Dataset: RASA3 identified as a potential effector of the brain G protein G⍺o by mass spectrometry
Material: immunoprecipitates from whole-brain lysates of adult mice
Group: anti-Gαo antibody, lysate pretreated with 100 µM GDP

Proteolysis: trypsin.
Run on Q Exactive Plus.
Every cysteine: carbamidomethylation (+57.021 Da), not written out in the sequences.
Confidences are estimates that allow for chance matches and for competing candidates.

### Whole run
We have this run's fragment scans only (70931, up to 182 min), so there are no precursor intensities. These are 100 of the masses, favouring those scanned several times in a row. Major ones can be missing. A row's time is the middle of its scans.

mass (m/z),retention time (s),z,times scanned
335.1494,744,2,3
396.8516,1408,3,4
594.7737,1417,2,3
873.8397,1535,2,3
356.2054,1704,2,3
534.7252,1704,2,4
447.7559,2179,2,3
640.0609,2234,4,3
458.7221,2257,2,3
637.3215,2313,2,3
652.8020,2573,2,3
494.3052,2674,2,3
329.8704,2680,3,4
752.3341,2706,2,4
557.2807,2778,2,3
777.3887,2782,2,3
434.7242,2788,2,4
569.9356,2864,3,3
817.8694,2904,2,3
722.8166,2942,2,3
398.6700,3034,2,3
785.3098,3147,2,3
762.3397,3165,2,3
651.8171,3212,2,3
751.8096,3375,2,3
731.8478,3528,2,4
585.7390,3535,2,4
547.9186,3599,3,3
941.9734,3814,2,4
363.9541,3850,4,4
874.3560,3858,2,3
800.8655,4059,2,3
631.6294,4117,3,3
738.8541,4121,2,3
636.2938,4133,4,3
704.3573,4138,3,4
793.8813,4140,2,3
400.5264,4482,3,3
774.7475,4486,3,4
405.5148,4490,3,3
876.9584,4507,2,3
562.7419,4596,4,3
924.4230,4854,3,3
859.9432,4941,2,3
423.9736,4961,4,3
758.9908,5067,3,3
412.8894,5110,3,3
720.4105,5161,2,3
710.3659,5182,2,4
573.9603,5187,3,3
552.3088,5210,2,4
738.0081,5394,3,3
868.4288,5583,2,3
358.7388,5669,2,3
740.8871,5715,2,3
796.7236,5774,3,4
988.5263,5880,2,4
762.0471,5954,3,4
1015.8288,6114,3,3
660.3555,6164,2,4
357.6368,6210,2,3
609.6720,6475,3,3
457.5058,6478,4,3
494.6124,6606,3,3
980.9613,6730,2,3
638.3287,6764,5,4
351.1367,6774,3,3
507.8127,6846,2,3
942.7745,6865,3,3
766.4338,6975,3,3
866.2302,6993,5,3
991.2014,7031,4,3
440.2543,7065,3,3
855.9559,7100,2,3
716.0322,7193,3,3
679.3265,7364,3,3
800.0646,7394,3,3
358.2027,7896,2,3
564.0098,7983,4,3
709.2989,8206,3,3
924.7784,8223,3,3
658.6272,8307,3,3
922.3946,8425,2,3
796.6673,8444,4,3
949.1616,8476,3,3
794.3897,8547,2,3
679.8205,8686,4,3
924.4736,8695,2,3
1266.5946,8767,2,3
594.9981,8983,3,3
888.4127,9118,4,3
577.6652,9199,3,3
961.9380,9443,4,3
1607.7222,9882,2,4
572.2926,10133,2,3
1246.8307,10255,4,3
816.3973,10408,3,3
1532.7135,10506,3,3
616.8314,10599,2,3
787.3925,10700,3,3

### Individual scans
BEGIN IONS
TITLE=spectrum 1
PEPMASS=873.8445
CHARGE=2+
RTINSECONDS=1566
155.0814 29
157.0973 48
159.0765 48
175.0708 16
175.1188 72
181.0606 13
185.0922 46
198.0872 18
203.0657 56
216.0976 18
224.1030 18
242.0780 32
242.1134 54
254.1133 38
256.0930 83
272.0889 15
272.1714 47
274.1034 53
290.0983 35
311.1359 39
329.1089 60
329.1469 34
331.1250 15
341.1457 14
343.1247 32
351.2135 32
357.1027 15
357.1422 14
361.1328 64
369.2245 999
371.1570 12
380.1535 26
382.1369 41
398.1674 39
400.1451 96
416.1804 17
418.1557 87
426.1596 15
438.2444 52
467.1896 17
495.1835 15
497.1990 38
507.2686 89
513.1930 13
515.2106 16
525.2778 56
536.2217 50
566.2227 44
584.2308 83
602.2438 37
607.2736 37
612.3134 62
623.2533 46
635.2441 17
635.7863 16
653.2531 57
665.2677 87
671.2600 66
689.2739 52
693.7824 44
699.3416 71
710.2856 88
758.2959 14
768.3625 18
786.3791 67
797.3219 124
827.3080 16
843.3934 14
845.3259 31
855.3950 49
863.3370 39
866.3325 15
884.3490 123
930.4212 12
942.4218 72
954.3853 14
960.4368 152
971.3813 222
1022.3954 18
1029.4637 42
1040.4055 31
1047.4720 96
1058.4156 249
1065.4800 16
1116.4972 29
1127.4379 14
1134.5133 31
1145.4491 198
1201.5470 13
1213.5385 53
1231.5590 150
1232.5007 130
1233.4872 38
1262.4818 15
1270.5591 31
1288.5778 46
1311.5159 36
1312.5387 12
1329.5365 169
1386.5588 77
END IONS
Explained peaks: 369.22: y(3), 1058.42: y(10), 971.38: y(9), 1145.45: y(11), 1329.54: y(13), 960.44: y(10)-H3PO4, 1231.56: y(13)-H3PO4, 797.32: y(7), 884.35: y(8), 1047.47: y(11)-H3PO4, 400.15: b(5)-H2O, 710.29: y(6), 418.16: b(5), 665.27: y(13) 2+, 256.09: b(3)-H2O, 584.23: b(7)-H2O, 1386.56: y(14), 175.12: y(1), 699.34: y(7)-H3PO4, 786.38: y(8)-H3PO4, 671.26: b(8)-H2O, 361.13: b(4), 612.31: y(6)-H3PO4, 203.07: SD internal, 525.28: y(5)-H3PO4, 242.11: SGP internal, 274.10: b(3), 438.24: y(4)-H3PO4, 689.27: b(8), 536.22: y(4), 159.08: b(2), 157.10: PS-CO internal, 272.17: y(2), 623.25: y(5), 1288.58: y(14)-H3PO4, 185.09: PS internal, 693.78: y(14) 2+, 863.34: b(10), 497.20: b(6)-H2O, 602.24: b(7), 1311.52: y(13)-H2O, 290.10: SDS internal, 329.15: SGPS internal, 351.21: y(3)-H2O, 343.12: b(4)-H2O, 1134.51: y(12)-H3PO4, 1040.41: y(10)-H2O, 845.33: b(10)-H2O, 155.08: GP internal, 224.10: SGP-H2O internal, 175.07: SS internal, 515.21: b(6), 866.33: y(8)-H2O, 272.09: SDS-H2O internal, 758.30: b(9)-H2O, 357.14: DSGP internal, 1127.44: y(11)-H2O
Top hit: ASDSGPSSSSSSSSS(ph)PPR
Match probability: 99%
Other contenders: none
Source protein: Drebrin (Dbn1, Q9QXS6)

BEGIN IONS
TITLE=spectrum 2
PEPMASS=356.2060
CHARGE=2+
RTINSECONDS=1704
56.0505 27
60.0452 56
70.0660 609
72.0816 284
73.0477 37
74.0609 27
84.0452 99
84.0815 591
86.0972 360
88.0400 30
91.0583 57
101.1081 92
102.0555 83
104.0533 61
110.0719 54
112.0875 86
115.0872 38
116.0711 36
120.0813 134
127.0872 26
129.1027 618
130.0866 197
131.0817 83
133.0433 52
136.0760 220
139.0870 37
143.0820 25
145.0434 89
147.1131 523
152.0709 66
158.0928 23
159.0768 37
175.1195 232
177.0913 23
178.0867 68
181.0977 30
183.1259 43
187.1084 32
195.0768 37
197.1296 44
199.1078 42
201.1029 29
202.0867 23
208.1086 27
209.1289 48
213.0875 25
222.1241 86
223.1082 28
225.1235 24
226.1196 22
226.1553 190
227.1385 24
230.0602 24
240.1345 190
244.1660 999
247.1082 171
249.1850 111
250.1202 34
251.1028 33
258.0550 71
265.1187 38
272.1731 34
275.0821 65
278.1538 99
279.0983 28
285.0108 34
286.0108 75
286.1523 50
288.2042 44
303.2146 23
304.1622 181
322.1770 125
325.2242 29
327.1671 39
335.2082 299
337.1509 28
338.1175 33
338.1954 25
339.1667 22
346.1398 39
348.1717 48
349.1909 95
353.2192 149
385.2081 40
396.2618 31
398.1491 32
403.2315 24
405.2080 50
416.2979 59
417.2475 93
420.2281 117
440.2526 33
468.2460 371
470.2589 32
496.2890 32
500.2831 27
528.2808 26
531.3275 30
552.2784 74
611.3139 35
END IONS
Explained peaks: 244.17: y(2), 129.10: y(1)-H2O, 70.07: Imm-P, 84.08: Imm-K-NH3, 147.11: y(1), 468.25: b(5), 72.08: Imm-V, 130.09: y(1)-NH3, 226.16: y(2)-H2O, 101.11: Imm-K, 60.05: a(1), 440.25: a(5), 227.14: y(2)-NH3
Top hit: SSPVPPK
Match probability: 45%
Other contenders: none
Source protein: Rho-related GTP-binding protein Rho6 (Rnd1, Q8BLR7), if the peptide is right

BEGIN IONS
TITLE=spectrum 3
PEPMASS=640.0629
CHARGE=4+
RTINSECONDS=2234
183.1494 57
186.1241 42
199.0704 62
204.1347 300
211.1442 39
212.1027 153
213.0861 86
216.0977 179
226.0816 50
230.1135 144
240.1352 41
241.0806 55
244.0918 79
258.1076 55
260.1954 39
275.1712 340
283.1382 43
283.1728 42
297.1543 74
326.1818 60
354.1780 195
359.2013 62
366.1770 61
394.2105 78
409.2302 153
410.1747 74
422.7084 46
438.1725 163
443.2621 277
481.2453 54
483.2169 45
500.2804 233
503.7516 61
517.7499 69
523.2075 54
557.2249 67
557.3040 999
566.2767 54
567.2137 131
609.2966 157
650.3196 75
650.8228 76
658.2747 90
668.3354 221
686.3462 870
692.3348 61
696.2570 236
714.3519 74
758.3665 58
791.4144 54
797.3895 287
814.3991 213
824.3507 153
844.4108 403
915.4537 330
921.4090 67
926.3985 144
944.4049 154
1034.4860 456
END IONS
Explained peaks: 557.30: y(7), 686.35: y(8), 1034.49: b(9), 275.17: y(3), 915.45: y(10), 204.13: y(2), 797.39: y(9)-NH3, 443.26: y(5), 696.26: b(6), 500.28: y(6), 668.34: y(8)-H2O, 814.40: y(9), 216.10: a(2), 438.17: b(4), 609.30: PPAQSQ internal, 212.10: GGP internal, 824.35: b(7), 230.11: QT internal, 567.21: b(5), 244.09: b(2), 394.21: PPAQ internal, 650.82: b(12) 2+ isotope, 650.32: b(12) 2+, 410.17: a(4), 714.35: b(13) 2+, 297.15: PAQ internal, 517.75: b(9) 2+, 921.41: b(8), 183.15: PL-CO internal, 258.11: QE internal, 566.28: b(10) 2+, 226.08: b(2)-H2O, 283.14: GGPA internal, 186.12: y(2)-H2O, 240.14: PAA internal, 211.14: PL internal
Top hit: NEGHEEKPLPPAQSQTQEGGPAAGK
Match probability: 99%
Other contenders: none
Source protein: Microtubule-associated protein 6 (Map6, Q7TSJ2)

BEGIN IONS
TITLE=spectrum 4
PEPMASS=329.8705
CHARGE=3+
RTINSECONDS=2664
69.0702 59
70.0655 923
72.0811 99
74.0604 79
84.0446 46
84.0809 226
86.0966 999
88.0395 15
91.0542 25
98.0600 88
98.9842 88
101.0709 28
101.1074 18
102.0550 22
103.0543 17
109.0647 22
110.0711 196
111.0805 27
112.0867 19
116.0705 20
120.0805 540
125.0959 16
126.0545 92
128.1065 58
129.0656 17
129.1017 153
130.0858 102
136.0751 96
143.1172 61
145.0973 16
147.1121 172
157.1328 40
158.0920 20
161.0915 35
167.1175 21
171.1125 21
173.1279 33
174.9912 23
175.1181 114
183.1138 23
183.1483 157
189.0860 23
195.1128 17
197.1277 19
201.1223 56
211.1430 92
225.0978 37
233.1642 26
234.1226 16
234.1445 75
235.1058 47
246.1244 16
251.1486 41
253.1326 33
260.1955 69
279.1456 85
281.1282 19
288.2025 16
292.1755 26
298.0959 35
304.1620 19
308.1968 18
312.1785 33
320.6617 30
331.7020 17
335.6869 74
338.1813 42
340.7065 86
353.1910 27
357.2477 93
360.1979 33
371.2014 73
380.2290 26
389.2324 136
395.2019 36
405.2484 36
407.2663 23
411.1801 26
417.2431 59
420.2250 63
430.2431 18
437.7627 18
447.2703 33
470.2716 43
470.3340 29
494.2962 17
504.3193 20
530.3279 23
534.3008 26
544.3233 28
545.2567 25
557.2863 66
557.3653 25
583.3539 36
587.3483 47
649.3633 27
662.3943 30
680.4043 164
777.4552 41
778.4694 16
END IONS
Explained peaks: 86.10: Imm-L/I, 70.07: Imm-P, 84.08: Imm-K-NH3, 110.07: Imm-H, 147.11: y(1), 680.40: y(6), 183.15: a(2), 129.10: y(1)-H2O, 389.23: y(7) 2+, 130.09: y(1)-NH3, 72.08: Imm-V, 211.14: b(2), 340.71: y(6) 2+, 74.06: y(1) 2+, 234.14: y(2), 371.20: y(3), 470.27: y(4), 777.46: y(7), 225.10: HS internal, 583.35: y(5), 405.25: b(4), 447.27: PLVH internal, 662.39: y(6)-H2O, 544.32: PPLVH internal, 353.19: y(3)-H2O, 534.30: PLVHS internal, 292.18: y(8) 3+, 380.23: y(7)-H2O 2+, 407.27: PPLV internal, 109.06: y(2)-NH3 2+, 167.12: PP-CO internal, 504.32: PPPLV internal, 437.76: y(8) 2+, 308.20: b(3), 101.11: Imm-K, 195.11: PP internal, 331.70: y(6)-H2O 2+
Top hit: IPPPLVHSK
Match probability: 99%
Other contenders: none
Source protein: Creatine kinase U-type, mitochondrial (Ckmt1, P30275)

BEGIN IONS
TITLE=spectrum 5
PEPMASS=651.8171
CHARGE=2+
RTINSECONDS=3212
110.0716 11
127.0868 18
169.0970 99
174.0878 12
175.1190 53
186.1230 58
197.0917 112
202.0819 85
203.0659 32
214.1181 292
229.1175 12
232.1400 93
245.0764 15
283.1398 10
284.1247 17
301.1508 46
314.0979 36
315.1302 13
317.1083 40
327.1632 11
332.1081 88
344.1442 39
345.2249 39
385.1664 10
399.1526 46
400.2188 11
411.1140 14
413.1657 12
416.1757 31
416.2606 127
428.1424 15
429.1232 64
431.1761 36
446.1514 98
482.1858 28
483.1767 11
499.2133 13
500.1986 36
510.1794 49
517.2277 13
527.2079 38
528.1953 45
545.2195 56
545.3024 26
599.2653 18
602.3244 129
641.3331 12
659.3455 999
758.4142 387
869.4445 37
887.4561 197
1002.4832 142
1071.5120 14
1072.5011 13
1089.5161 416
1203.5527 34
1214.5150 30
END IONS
Explained peaks: 659.35: y(7), 1089.52: y(11), 758.41: y(8), 214.12: b(2), 887.46: y(9), 1002.48: y(10), 602.32: y(6), 416.26: y(4), 197.09: b(2)-NH3, 446.15: NSDE internal, 232.14: y(2), 332.11: SDE internal, 202.08: NS internal, 186.12: a(2), 545.22: b(5), 175.12: y(1), 399.15: b(4)-NH3, 301.15: b(3), 528.20: b(5)-NH3, 317.11: NSD internal, 345.22: y(3), 344.14: DEV internal, 527.21: b(5)-H2O, 869.44: y(9)-H2O, 431.18: SDEV internal, 314.10: SDE-H2O internal, 1203.55: y(12), 203.07: SD internal, 416.18: b(4), 545.30: y(5), 284.12: b(3)-NH3, 245.08: DE internal, 315.13: GGEA internal, 517.23: a(5), 641.33: y(7)-H2O, 174.09: NS-CO internal, 229.12: EV internal, 283.14: b(3)-H2O
Top hit: VNSDEVGGEALGR
Match probability: 99%
Other contenders: none
Source protein: Hemoglobin subunit beta-1 (Hbb-b1, P02088) (or a close relative)

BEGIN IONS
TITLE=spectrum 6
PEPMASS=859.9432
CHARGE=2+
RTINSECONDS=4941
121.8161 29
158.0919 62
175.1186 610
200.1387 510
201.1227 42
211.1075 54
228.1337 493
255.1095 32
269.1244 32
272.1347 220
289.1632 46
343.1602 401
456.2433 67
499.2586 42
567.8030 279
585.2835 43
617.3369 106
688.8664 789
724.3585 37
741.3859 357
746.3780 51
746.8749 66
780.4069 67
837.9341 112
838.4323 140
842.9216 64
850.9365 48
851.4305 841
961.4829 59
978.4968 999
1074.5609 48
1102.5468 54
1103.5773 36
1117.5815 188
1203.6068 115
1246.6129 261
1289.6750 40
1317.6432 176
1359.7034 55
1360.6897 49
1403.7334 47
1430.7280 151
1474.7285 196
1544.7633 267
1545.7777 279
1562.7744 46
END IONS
Explained peaks: 978.50: y(8), 851.43: prec-NH3 2+, 688.87: y(11) 2+, 175.12: y(1), 200.14: a(2), 228.13: b(2), 343.16: b(3), 741.39: b(6), 1545.78: b(13) isotope, 567.80: y(9) 2+, 1544.76: b(13), 1246.61: y(10)-NH3, 272.13: y(2)-NH3, 1474.73: y(12)-NH3, 1117.58: y(9)-NH3, 1317.64: b(11), 1430.73: b(12), 838.43: b(7), 1203.61: b(10), 617.34: y(5), 780.41: y(6), 456.24: b(4), 746.87: y(12) 2+ isotope, 158.09: y(1)-NH3, 961.48: y(8)-NH3, 1359.70: y(11)-NH3, 1102.55: b(9), 211.11: b(2)-NH3, 746.38: y(12) 2+, 1074.56: a(9), 850.94: prec-H2O 2+, 289.16: y(2), 585.28: b(5), 499.26: y(4)-NH3, 724.36: b(6)-NH3
Top hit: NLDIERPTYTNLNR
Match probability: 99%
Other contenders: none
Source protein: Tubulin alpha-1A chain (Tuba1a, P68369) (or a close relative)

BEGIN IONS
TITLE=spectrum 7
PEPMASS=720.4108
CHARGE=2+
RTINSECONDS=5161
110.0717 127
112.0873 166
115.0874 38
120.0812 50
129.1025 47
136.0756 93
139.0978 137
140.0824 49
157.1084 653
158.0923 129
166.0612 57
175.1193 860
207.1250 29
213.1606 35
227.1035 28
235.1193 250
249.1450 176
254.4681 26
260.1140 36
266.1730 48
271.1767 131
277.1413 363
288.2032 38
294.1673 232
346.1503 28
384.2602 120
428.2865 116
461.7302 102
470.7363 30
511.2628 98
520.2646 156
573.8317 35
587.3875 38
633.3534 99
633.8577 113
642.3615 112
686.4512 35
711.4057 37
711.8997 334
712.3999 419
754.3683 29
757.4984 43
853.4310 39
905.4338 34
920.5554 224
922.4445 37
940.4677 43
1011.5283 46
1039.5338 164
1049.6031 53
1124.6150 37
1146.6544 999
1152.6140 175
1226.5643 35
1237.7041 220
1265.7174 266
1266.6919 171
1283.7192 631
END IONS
Explained peaks: 1146.65: y(10), 175.12: y(1), 157.11: y(1)-H2O, 1283.72: y(11), 712.40: prec-NH3 2+ isotope, 277.14: b(2)-NH3, 711.90: prec-NH3 2+, 1265.72: b(11), 235.12: HP internal, 294.17: b(2), 920.56: y(8), 1237.70: a(11), 1152.61: b(10), 1266.69: y(11)-NH3, 112.09: Imm-R-NH3, 1039.53: b(9), 520.26: b(4), 271.18: y(2)-NH3, 158.09: y(1)-NH3, 110.07: Imm-H, 384.26: y(3)-NH3, 633.86: b(11) 2+ isotope, 642.36: y(11) 2+, 461.73: b(8)-H2O 2+, 633.35: b(11) 2+, 511.26: b(9)-H2O 2+, 136.08: Imm-Y, 1049.60: y(9), 266.17: a(2), 940.47: b(8), 757.50: y(7), 853.43: b(7), 288.20: y(2), 587.39: y(5), 711.41: prec-H2O 2+, 922.44: b(8)-H2O, 213.16: VL internal, 573.83: y(10) 2+, 686.45: y(6), 470.74: b(8) 2+, 754.37: b(6), 207.13: HP-CO internal, 227.10: PE internal
Top hit: RHPEYAVSVLLR
Match probability: 99%
Other contenders: none
Source protein: Albumin (ALB, P02769, Bos taurus), a common contaminant

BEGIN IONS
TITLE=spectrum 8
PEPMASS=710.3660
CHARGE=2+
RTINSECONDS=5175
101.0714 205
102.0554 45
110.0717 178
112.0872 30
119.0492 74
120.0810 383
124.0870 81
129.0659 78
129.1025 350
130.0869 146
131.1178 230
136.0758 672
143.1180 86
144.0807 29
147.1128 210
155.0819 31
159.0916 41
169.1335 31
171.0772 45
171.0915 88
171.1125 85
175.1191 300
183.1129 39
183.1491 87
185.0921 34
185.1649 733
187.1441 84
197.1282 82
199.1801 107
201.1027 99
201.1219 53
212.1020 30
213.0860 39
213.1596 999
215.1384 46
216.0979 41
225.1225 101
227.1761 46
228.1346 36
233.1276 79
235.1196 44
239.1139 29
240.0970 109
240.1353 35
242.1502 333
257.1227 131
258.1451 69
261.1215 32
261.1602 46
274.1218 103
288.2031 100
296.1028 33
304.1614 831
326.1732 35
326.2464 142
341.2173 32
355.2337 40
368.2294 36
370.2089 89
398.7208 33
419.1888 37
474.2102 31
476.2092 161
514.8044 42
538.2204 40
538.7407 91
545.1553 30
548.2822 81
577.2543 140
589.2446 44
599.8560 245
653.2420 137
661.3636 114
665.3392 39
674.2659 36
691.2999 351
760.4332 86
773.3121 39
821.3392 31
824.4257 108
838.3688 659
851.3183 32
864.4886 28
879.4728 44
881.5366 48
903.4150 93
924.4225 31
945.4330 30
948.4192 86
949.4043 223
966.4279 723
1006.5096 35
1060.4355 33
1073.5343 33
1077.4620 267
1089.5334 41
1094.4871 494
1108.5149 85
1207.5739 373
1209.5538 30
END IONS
Explained peaks: 213.16: b(2), 304.16: y(2), 185.16: a(2), 966.43: y(8), 838.37: y(7), 1094.49: y(9), 120.08: Imm-F, 1207.57: y(10), 691.30: y(6), 242.15: LQ internal, 175.12: y(1), 1077.46: y(9)-NH3, 949.40: y(8)-NH3, 101.07: Imm-Q, 476.21: y(4), 326.25: b(3), 577.25: y(5), 257.12: QQ internal, 199.18: LL-CO internal, 538.74: y(9)-H2O 2+, 370.21: LQQ internal, 948.42: y(8)-H2O, 227.18: LL internal, 102.06: Imm-E, 216.10: NT internal, 355.23: LLQ internal, 419.19: y(3), 821.34: y(7)-NH3, 112.09: Imm-R-NH3
Top hit: VLLQQFNTGDER
Match probability: 99%
Other contenders: none
Source protein: Rap guanine nucleotide exchange factor 4 (Rapgef4, Q9EQZ6)

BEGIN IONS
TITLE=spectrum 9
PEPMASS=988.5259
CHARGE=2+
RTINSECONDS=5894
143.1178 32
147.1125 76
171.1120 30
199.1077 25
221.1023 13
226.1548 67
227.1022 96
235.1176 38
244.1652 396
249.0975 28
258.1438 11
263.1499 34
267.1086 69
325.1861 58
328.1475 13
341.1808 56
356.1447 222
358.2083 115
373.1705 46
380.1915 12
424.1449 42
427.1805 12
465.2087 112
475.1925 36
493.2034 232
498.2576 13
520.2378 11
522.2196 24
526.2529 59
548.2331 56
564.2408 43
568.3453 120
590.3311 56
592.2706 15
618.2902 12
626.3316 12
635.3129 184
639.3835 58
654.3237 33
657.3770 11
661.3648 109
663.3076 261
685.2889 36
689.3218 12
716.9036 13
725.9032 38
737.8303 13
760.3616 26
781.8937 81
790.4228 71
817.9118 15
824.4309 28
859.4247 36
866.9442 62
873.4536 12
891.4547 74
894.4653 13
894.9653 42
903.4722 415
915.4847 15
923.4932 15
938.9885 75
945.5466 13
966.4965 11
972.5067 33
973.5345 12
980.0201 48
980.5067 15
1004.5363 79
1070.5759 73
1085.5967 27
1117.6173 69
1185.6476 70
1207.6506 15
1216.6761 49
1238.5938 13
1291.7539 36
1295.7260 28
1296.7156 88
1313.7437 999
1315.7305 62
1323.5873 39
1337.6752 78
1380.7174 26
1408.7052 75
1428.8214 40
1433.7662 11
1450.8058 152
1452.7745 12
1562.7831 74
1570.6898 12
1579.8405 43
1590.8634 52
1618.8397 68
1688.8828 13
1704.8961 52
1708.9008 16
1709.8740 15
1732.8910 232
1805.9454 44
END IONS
Explained peaks: 1313.74: y(12), 903.47: y(16) 2+, 244.17: y(2), 663.31: b(6), 1732.89: b(16), 493.20: PEEH internal, 356.14: PEE internal, 635.31: a(6), 1450.81: y(13), 568.35: y(5), 358.21: y(3), 227.10: PE internal, 1296.72: y(12)-NH3, 1004.54: y(9), 1337.68: b(12), 147.11: y(1), 1408.71: b(13), 938.99: y(17) 2+, 891.45: y(8), 790.42: y(14) 2+, 267.11: EH internal, 1117.62: y(10), 1618.84: b(15), 226.15: y(2)-H2O, 866.94: b(16) 2+, 526.25: b(5), 325.19: PLN internal, 639.38: y(6), 341.18: y(3)-NH3, 1704.90: a(16), 1216.68: y(11), 980.02: prec-NH3 2+, 1805.95: y(16), 1579.84: y(14), 894.97: y(16)-NH3 2+, 725.90: y(13) 2+, 235.12: HP internal, 859.42: b(8), 972.51: b(9), 143.12: a(2), 171.11: b(2), 1295.73: y(12)-H2O, 249.10: EH-H2O internal, 1085.60: b(10), 1380.72: a(13), 760.36: b(7), 199.11: PE-CO internal, 1708.90: y(15), 915.48: b(17) 2+, 716.90: y(13)-H2O 2+, 894.47: y(16)-H2O 2+, 498.26: a(5), 427.18: APEE internal, 873.45: y(8)-H2O, 689.32: PEEHPV internal, 1433.77: y(13)-NH3, 657.38: y(12) 2+
Top hit: VAPEEHPVLLTEAPLNPK, carrying a sodium ion in place of a proton (+21.982 Da) at an undetermined site
Match probability: 90%
Other contenders: none
Source protein: Actin, cytoplasmic 1 (Actb, P60710) (or a close relative)

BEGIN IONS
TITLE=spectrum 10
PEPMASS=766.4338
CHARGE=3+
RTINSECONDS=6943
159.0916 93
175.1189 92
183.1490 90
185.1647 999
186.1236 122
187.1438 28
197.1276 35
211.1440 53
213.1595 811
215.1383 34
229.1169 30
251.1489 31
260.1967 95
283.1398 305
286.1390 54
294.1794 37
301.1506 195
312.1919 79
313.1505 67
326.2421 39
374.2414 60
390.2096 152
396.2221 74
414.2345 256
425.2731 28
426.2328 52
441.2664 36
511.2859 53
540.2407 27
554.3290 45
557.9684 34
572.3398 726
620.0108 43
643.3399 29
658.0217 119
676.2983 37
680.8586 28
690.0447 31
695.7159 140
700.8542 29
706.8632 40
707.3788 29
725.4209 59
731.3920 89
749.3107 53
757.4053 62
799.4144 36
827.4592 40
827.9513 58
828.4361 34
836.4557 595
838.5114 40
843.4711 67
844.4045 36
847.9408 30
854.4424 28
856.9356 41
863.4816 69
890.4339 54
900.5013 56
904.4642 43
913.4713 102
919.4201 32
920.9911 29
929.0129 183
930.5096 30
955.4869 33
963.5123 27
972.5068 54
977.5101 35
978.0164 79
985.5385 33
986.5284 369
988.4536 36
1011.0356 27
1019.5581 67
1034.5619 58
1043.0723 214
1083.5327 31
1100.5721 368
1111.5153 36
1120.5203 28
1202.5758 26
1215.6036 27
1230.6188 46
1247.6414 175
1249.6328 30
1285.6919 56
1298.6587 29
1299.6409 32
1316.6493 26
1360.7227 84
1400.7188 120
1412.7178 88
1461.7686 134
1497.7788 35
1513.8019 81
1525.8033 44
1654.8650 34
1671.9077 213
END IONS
Explained peaks: 185.16: a(2), 213.16: b(2), 572.34: y(5), 836.46: y(14) 2+, 986.53: y(17) 2+, 1100.57: y(9), 414.23: IN(deam)GK internal, 1043.07: y(18) 2+, 1671.91: y(14), 301.15: N(deam)GK internal, 929.01: y(16) 2+, 1247.64: y(10), 695.72: y(18) 3+, 1461.77: y(12), 186.12: GK internal, 658.02: y(17) 3+, 260.20: y(2), 183.15: PI-CO internal, 731.39: y(12) 2+, 1360.72: y(11), 312.19: PIT internal, 978.02: y(17)-NH3 2+, 863.48: b(15) 2+, 313.15: PTN internal, 1019.56: b(18) 2+, 843.47: y(7), 374.24: y(3), 827.95: y(14)-NH3 2+, 1034.56: y(18)-NH3 2+, 900.50: y(15) 2+, 972.51: y(8), 286.14: IN(deam)G internal, 211.14: PI internal, 426.23: PTNI internal, 1230.62: y(10)-NH3, 554.33: y(5)-H2O, 827.46: y(14)-H2O 2+, 326.24: b(3), 294.18: PIT-H2O internal, 441.27: b(4), 977.51: y(17)-H2O 2+, 197.13: IT-H2O internal, 215.14: IT internal, 1654.87: y(14)-NH3, 955.49: y(8)-NH3, 1083.53: y(9)-NH3, 229.12: IN(deam) internal, 187.14: IT-CO internal, 425.27: PITI internal, 680.86: y(11) 2+, 1011.04: b(18)-NH3 2+
Top hit: LVIN(deam)GKPITIFQERDPTNIK
Match probability: 99%
Other contenders: none
Source protein: Glyceraldehyde-3-phosphate dehydrogenase (Gapdh, P16858)

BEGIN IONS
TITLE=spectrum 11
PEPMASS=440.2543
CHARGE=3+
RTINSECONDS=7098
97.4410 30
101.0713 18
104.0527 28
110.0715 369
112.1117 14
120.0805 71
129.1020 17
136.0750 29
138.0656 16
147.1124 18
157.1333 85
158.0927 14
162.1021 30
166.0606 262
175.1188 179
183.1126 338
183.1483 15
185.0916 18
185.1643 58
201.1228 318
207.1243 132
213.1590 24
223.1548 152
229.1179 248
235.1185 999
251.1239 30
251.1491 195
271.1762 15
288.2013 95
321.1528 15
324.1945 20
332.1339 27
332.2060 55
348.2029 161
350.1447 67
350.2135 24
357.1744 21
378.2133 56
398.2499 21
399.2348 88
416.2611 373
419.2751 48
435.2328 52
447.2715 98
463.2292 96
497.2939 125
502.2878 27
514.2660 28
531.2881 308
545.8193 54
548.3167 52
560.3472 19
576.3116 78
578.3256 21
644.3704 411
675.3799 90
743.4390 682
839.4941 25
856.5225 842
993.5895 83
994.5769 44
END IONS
Explained peaks: 235.12: PH internal, 856.52: y(7), 743.44: y(6), 644.37: y(5), 416.26: y(3), 110.07: Imm-H, 201.12: a(2), 531.29: y(4), 229.12: b(2), 251.15: HL internal, 175.12: y(1), 348.20: PHL internal, 223.15: HL-CO internal, 207.12: PH-CO internal, 497.29: y(8) 2+, 447.27: PHLV internal, 463.23: b(4), 288.20: y(2), 675.38: b(6), 399.23: y(3)-NH3, 993.59: y(8), 576.31: b(5), 350.14: DPH internal, 185.16: LV-CO internal, 545.82: y(9) 2+, 548.32: a(5), 435.23: a(4), 514.27: y(4)-NH3, 839.49: y(7)-NH3, 213.16: LV internal, 398.25: y(3)-H2O, 357.17: LDQ internal, 101.07: Imm-Q, 271.18: y(2)-NH3, 158.09: y(1)-NH3
Top hit: LDPHLVLDQLR
Match probability: 99%
Other contenders: none
Source protein: Myosin-10 (Myh10, Q61879) (or a close relative)

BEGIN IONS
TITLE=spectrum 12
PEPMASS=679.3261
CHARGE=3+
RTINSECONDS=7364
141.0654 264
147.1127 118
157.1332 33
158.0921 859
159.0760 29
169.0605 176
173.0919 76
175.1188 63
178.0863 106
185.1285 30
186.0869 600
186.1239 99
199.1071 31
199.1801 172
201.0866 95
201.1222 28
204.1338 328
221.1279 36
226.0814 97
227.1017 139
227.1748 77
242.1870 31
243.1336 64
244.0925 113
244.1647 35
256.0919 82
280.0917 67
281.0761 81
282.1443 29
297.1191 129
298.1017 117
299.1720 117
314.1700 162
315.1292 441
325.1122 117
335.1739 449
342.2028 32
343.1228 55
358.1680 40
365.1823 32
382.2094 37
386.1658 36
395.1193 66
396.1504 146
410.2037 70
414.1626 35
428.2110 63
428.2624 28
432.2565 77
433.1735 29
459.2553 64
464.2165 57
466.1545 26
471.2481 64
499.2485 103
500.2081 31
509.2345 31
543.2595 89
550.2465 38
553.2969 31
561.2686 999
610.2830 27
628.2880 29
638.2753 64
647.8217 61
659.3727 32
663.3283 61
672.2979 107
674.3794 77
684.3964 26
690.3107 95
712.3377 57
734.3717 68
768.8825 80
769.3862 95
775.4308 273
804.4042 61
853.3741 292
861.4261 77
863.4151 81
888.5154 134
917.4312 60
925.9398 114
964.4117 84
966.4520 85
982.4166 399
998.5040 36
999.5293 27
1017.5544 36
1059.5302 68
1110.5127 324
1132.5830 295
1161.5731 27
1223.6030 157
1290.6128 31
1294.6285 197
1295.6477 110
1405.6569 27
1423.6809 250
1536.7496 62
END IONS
Explained peaks: 561.27: y(5), 158.09: a(2), 186.09: b(2), 335.17: y(3), 315.13: b(3), 982.42: y(8), 204.13: y(2), 1110.51: y(9), 853.37: y(7), 1423.68: y(12), 1294.63: y(11), 169.06: b(2)-NH3, 314.17: AIE internal, 1223.60: y(10), 227.10: EP internal, 297.12: b(3)-H2O, 147.11: y(1), 298.10: b(3)-NH3, 299.17: NAI internal, 925.94: y(16) 2+, 244.09: EN internal, 672.30: y(6)-H2O, 186.12: y(2)-H2O, 226.08: EN-H2O internal, 201.09: AE internal, 769.39: y(13) 2+ isotope, 690.31: y(6), 543.26: y(5)-H2O, 964.41: y(8)-H2O, 768.88: y(13) 2+, 861.43: y(15) 2+, 173.09: AE-CO internal, 243.13: IE internal, 428.21: ENAI internal, 1536.75: y(13), 647.82: y(11) 2+, 804.40: y(14) 2+, 917.43: y(16)-NH3 2+, 712.34: y(12) 2+, 464.22: y(4), 550.25: KEYE internal, 386.17: AENA internal, 157.13: AI-CO internal, 199.11: EP-CO internal, 500.21: b(5), 242.19: LK internal, 185.13: AI internal, 1405.66: y(12)-H2O
Top hit: NAENAIEALKEYEPEMGK
Match probability: 99%
Other contenders: none
Source protein: Sarcoplasmic/endoplasmic reticulum calcium ATPase 2 (Atp2a2, O55143) (or a close relative)

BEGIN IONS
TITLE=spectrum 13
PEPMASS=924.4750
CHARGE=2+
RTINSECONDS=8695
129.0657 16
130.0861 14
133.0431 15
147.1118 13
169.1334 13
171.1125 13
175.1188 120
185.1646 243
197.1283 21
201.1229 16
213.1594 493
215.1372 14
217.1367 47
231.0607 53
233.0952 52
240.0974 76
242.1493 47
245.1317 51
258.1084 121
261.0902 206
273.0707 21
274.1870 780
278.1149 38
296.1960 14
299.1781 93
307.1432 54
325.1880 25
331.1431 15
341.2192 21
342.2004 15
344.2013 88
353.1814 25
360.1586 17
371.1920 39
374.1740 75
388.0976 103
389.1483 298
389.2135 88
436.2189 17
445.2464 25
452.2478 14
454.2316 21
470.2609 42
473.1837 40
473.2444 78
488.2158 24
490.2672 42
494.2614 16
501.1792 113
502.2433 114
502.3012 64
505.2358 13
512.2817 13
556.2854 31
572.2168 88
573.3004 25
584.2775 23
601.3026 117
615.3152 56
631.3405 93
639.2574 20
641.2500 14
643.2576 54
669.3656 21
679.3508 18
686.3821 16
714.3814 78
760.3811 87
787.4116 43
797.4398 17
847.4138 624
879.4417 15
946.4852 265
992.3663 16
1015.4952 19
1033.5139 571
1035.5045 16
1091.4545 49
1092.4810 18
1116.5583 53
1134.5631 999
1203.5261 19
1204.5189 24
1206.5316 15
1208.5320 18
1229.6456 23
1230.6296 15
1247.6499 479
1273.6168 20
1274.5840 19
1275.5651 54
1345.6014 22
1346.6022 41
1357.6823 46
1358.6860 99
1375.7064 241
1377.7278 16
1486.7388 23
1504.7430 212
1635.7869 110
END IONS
Explained peaks: 1134.56: y(10), 274.19: y(2), 847.41: y(7), 1033.51: y(9), 213.16: b(2), 1247.65: y(11), 389.15: MEQ internal, 946.49: y(8), 185.16: a(2), 1375.71: y(12), 1504.74: y(13), 261.09: ME internal, 258.11: EQ internal, 175.12: y(1), 601.30: b(5), 1635.79: y(14), 1358.69: y(12)-NH3, 631.34: y(5), 344.20: b(3), 389.21: y(3), 760.38: y(6), 473.24: b(4), 714.38: b(6), 240.10: EQ-H2O internal, 374.17: LME internal, 502.30: y(4), 615.32: y(11)-H2O 2+, 1116.56: y(10)-H2O, 233.10: ME-CO internal, 245.13: LM internal, 217.14: LM-CO internal, 242.15: QL internal, 1357.68: y(12)-H2O, 371.19: EQL internal, 445.25: a(4), 353.18: EQL-H2O internal, 1486.74: y(13)-H2O, 584.28: b(5)-NH3, 1229.65: y(11)-H2O, 197.13: LT-H2O internal, 1015.50: y(9)-H2O, 679.35: y(12)-H2O 2+, 1230.63: y(11)-NH3, 215.14: LT internal
Top hit: VLMEQLTSVSEELDVR
Match probability: 99%
Other contenders: none
Source protein: Unconventional myosin-Va (Myo5a, Q99104)

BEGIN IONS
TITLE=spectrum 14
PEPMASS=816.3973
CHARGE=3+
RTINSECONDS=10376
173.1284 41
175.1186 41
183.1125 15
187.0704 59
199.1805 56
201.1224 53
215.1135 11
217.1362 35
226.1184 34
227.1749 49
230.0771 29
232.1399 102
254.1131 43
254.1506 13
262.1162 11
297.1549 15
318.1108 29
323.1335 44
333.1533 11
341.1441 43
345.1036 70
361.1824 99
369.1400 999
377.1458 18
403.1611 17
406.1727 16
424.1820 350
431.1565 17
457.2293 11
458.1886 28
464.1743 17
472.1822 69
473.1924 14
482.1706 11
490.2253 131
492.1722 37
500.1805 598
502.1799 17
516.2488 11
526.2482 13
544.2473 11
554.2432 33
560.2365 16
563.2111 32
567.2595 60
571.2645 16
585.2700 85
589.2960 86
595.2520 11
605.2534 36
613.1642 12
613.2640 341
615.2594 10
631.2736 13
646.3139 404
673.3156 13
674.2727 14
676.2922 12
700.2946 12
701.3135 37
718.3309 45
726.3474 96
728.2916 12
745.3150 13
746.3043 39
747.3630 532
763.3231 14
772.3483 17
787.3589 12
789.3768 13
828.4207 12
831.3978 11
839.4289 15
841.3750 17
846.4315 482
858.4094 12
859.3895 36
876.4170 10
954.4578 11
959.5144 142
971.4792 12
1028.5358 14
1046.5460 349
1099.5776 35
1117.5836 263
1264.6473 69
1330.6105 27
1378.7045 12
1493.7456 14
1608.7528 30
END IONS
Explained peaks: 369.14: b(4), 500.18: b(5), 747.36: y(7), 846.43: y(8), 646.31: y(6), 1046.55: y(10), 613.26: b(6), 1117.58: y(11), 959.51: y(9), 490.23: y(4), 232.14: y(2), 361.18: y(3), 726.35: b(7), 589.30: y(5), 585.27: a(6), 345.10: DDN internal, 1264.65: y(12), 472.18: a(5), 187.07: AD internal, 199.18: IL-CO internal, 201.12: SI internal, 227.17: IL internal, 341.14: a(4), 254.11: b(3), 173.13: SI-CO internal, 175.12: y(1), 492.17: DDNF internal, 1099.58: y(11)-H2O, 226.12: a(3), 1608.75: y(15), 318.11: ADM internal, 230.08: DN internal, 458.19: LDDN internal, 377.15: DNF internal, 183.11: SI-H2O internal, 839.43: b(8), 1028.54: y(10)-H2O, 828.42: y(8)-H2O, 1378.70: y(13), 595.25: b(6)-H2O, 215.11: y(2)-NH3, 262.12: NF internal, 333.15: NFA internal, 457.23: LLDD internal, 954.46: b(9), 482.17: b(5)-H2O
Top hit: (pyro)-QAADMILLDDNFASIVTGVEEGR
Match probability: 99%
Other contenders: none
Source protein: Sodium/potassium-transporting ATPase subunit alpha-3 (Atp1a3, Q6PIC6) (or a close relative)

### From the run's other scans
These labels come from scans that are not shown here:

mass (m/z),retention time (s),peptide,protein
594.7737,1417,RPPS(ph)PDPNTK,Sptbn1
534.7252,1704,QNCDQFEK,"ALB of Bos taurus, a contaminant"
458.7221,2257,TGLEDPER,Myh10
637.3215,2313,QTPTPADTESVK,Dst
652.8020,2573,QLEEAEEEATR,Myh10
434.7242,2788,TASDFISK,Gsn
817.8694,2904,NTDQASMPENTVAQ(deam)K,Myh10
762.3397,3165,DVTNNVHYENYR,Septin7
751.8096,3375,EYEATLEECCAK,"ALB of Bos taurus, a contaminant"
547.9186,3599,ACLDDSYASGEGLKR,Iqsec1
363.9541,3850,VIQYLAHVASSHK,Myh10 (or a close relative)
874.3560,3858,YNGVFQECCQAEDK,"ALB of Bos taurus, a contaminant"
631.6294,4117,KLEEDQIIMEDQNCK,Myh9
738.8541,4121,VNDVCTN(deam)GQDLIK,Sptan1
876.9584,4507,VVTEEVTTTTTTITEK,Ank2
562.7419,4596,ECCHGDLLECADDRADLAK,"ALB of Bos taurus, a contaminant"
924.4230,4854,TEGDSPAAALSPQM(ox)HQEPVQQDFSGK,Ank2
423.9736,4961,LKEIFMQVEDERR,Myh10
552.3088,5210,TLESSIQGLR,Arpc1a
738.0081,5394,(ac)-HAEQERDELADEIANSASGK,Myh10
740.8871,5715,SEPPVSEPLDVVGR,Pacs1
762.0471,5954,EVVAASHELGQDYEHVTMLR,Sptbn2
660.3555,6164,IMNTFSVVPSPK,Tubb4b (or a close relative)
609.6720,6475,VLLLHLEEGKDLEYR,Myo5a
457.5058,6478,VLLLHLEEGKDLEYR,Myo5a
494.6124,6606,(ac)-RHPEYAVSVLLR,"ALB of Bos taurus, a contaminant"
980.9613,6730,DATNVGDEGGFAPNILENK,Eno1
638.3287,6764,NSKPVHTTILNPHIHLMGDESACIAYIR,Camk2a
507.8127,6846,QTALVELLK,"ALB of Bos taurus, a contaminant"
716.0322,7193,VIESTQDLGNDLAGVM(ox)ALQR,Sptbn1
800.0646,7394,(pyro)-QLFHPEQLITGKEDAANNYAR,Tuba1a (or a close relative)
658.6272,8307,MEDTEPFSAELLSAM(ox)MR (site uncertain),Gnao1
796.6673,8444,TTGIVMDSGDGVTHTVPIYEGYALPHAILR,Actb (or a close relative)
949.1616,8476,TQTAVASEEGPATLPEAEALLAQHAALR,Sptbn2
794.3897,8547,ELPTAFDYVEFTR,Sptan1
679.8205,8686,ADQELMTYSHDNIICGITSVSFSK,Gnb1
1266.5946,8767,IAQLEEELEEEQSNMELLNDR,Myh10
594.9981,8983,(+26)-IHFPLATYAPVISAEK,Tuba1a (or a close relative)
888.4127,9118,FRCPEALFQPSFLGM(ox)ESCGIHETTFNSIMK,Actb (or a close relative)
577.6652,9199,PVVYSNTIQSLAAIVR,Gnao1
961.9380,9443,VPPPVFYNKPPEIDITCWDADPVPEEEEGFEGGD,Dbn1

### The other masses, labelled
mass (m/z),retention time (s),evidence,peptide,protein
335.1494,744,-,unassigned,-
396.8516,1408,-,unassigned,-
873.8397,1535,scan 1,ASDSGPSSSSSSSSS(ph)PPR,Dbn1
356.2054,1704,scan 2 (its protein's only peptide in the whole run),SSPVPPK (only a guess),"Rnd1, if the peptide is right (rests on one peptide)"
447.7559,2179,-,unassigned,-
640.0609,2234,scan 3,NEGHEEKPLPPAQSQTQEGGPAAGK,Map6
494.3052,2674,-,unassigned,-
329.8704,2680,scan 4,IPPPLVHSK,Ckmt1
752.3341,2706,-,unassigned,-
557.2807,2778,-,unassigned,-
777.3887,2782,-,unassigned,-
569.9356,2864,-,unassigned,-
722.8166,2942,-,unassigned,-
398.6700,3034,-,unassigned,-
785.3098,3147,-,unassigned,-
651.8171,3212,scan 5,VNSDEVGGEALGR,Hbb-b1 (or a close relative)
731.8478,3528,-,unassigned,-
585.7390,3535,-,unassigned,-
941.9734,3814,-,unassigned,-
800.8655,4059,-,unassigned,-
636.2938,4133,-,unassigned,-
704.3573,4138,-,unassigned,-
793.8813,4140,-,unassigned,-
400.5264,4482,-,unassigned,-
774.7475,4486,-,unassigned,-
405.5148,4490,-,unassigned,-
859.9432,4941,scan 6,NLDIERPTYTNLNR,Tuba1a (or a close relative)
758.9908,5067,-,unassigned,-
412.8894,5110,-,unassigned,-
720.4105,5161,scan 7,RHPEYAVSVLLR,"ALB of Bos taurus, a contaminant"
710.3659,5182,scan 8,VLLQQFNTGDER,Rapgef4
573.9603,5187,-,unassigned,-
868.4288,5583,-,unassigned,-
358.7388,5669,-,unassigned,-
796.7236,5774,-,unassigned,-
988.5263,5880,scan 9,"VAPEEHPVLLTEAPLNPK, carrying a sodium ion in place of a proton (+21.982 Da) at an undetermined site",Actb (or a close relative)
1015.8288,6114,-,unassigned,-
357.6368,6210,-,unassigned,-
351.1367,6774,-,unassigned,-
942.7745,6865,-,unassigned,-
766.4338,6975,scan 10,LVIN(deam)GKPITIFQERDPTNIK,Gapdh
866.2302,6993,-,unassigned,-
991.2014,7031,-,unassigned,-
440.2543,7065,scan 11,LDPHLVLDQLR,Myh10 (or a close relative)
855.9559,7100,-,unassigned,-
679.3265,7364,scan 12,NAENAIEALKEYEPEMGK,Atp2a2 (or a close relative)
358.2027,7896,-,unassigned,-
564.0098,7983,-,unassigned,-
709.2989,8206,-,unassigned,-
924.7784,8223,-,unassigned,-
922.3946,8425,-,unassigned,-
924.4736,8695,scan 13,VLMEQLTSVSEELDVR,Myo5a
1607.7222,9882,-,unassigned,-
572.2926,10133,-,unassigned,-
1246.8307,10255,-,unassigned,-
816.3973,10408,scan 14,(pyro)-QAADMILLDDNFASIVTGVEEGR,Atp1a3 (or a close relative)
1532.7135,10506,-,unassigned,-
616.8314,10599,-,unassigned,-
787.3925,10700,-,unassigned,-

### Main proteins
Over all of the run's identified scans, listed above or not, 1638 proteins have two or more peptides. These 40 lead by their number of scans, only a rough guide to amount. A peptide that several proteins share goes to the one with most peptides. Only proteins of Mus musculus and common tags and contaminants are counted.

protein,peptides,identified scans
"Actin, cytoplasmic 1 (Actb, P60710)",121,1841
"Myosin-10 (Myh10, Q61879)",253,1307
"Spectrin alpha chain, non-erythrocytic 1 (Sptan1, P16546)",273,1096
"Spectrin beta chain, non-erythrocytic 1 (Sptbn1, Q62261)",236,865
"Ankyrin-2 (Ank2, Q8C8R3)",244,707
"Myosin-9 (Myh9, Q8VDD5)",178,690
"Unconventional myosin-Va (Myo5a, Q99104)",180,578
"Albumin (ALB, P02769, Bos taurus), a common contaminant",81,513
"Guanine nucleotide-binding protein G(o) subunit alpha (Gnao1, P18872)",61,467
"Tubulin alpha-1A chain (Tuba1a, P68369) (or a close relative)",41,438
"Tubulin beta-4B chain (Tubb4b, P68372)",48,373
"Unconventional myosin-XVIIIa (Myo18a, Q9JMH9)",134,280
"Spectrin beta chain (Sptbn2, Q68FG2)",139,259
"Guanine nucleotide-binding protein G(I)/G(S)/G(T) subunit beta-2 (Gnb2, P62880)",27,196
"Myosin-14 (Myh14, Q6URW6)",114,189
"Drebrin (Dbn1, Q9QXS6)",55,180
"Unconventional myosin-VI (Myo6, Q64331)",94,177
"Glyceraldehyde-3-phosphate dehydrogenase (Gapdh, P16858)",31,163
"Calcium/calmodulin-dependent protein kinase type II subunit beta (Camk2b, P28652)",41,162
"Sodium/potassium-transporting ATPase subunit alpha-3 (Atp1a3, Q6PIC6)",56,158
"Myosin phosphatase Rho-interacting protein (Mprip, Q5SWZ5)",108,146
"Guanine nucleotide-binding protein G(I)/G(S)/G(T) subunit beta-1 (Gnb1, P62874)",19,145
"Gelsolin (Gsn, P13020)",45,138
"Clathrin heavy chain 1 (Cltc, Q68FD5)",80,136
"Cytoplasmic dynein 1 heavy chain 1 (Dync1h1, Q9JHU4)",110,128
"Tubulin beta-2A chain (Tubb2a, Q7TMM9)",14,128
"Alpha-actinin-4 (Actn4, P57780)",63,120
"Myosin-11 (Myh11, O08638)",84,113
"Fascin (Fscn1, Q61553)",37,105
"Heat shock cognate 71 kDa protein (Hspa8, P63017)",43,103
"Tropomodulin-2 (Tmod2, Q9JKK7)",30,103
"Plectin (Plec, Q9QXS1)",87,93
"Keratin, type II cytoskeletal 1 (KRT1, P04264, Homo sapiens), a common contaminant",43,93
"Dihydropyrimidinase-related protein 2 (Dpysl2, O08553)",29,91
"Alpha-adducin (Add1, Q9QYC0)",42,89
"Neurabin-2 (Ppp1r9b, Q6R891)",39,89
"Calcium/calmodulin-dependent protein kinase type II subunit alpha (Camk2a, P11798)",28,89
"Signal-induced proliferation-associated 1-like protein 1 (Sipa1l1, Q8C0T5)",69,86
"Dynamin-1 (Dnm1, P39053)",49,84
"Elongation factor 1-alpha 1 (Eef1a1, P10126)",28,83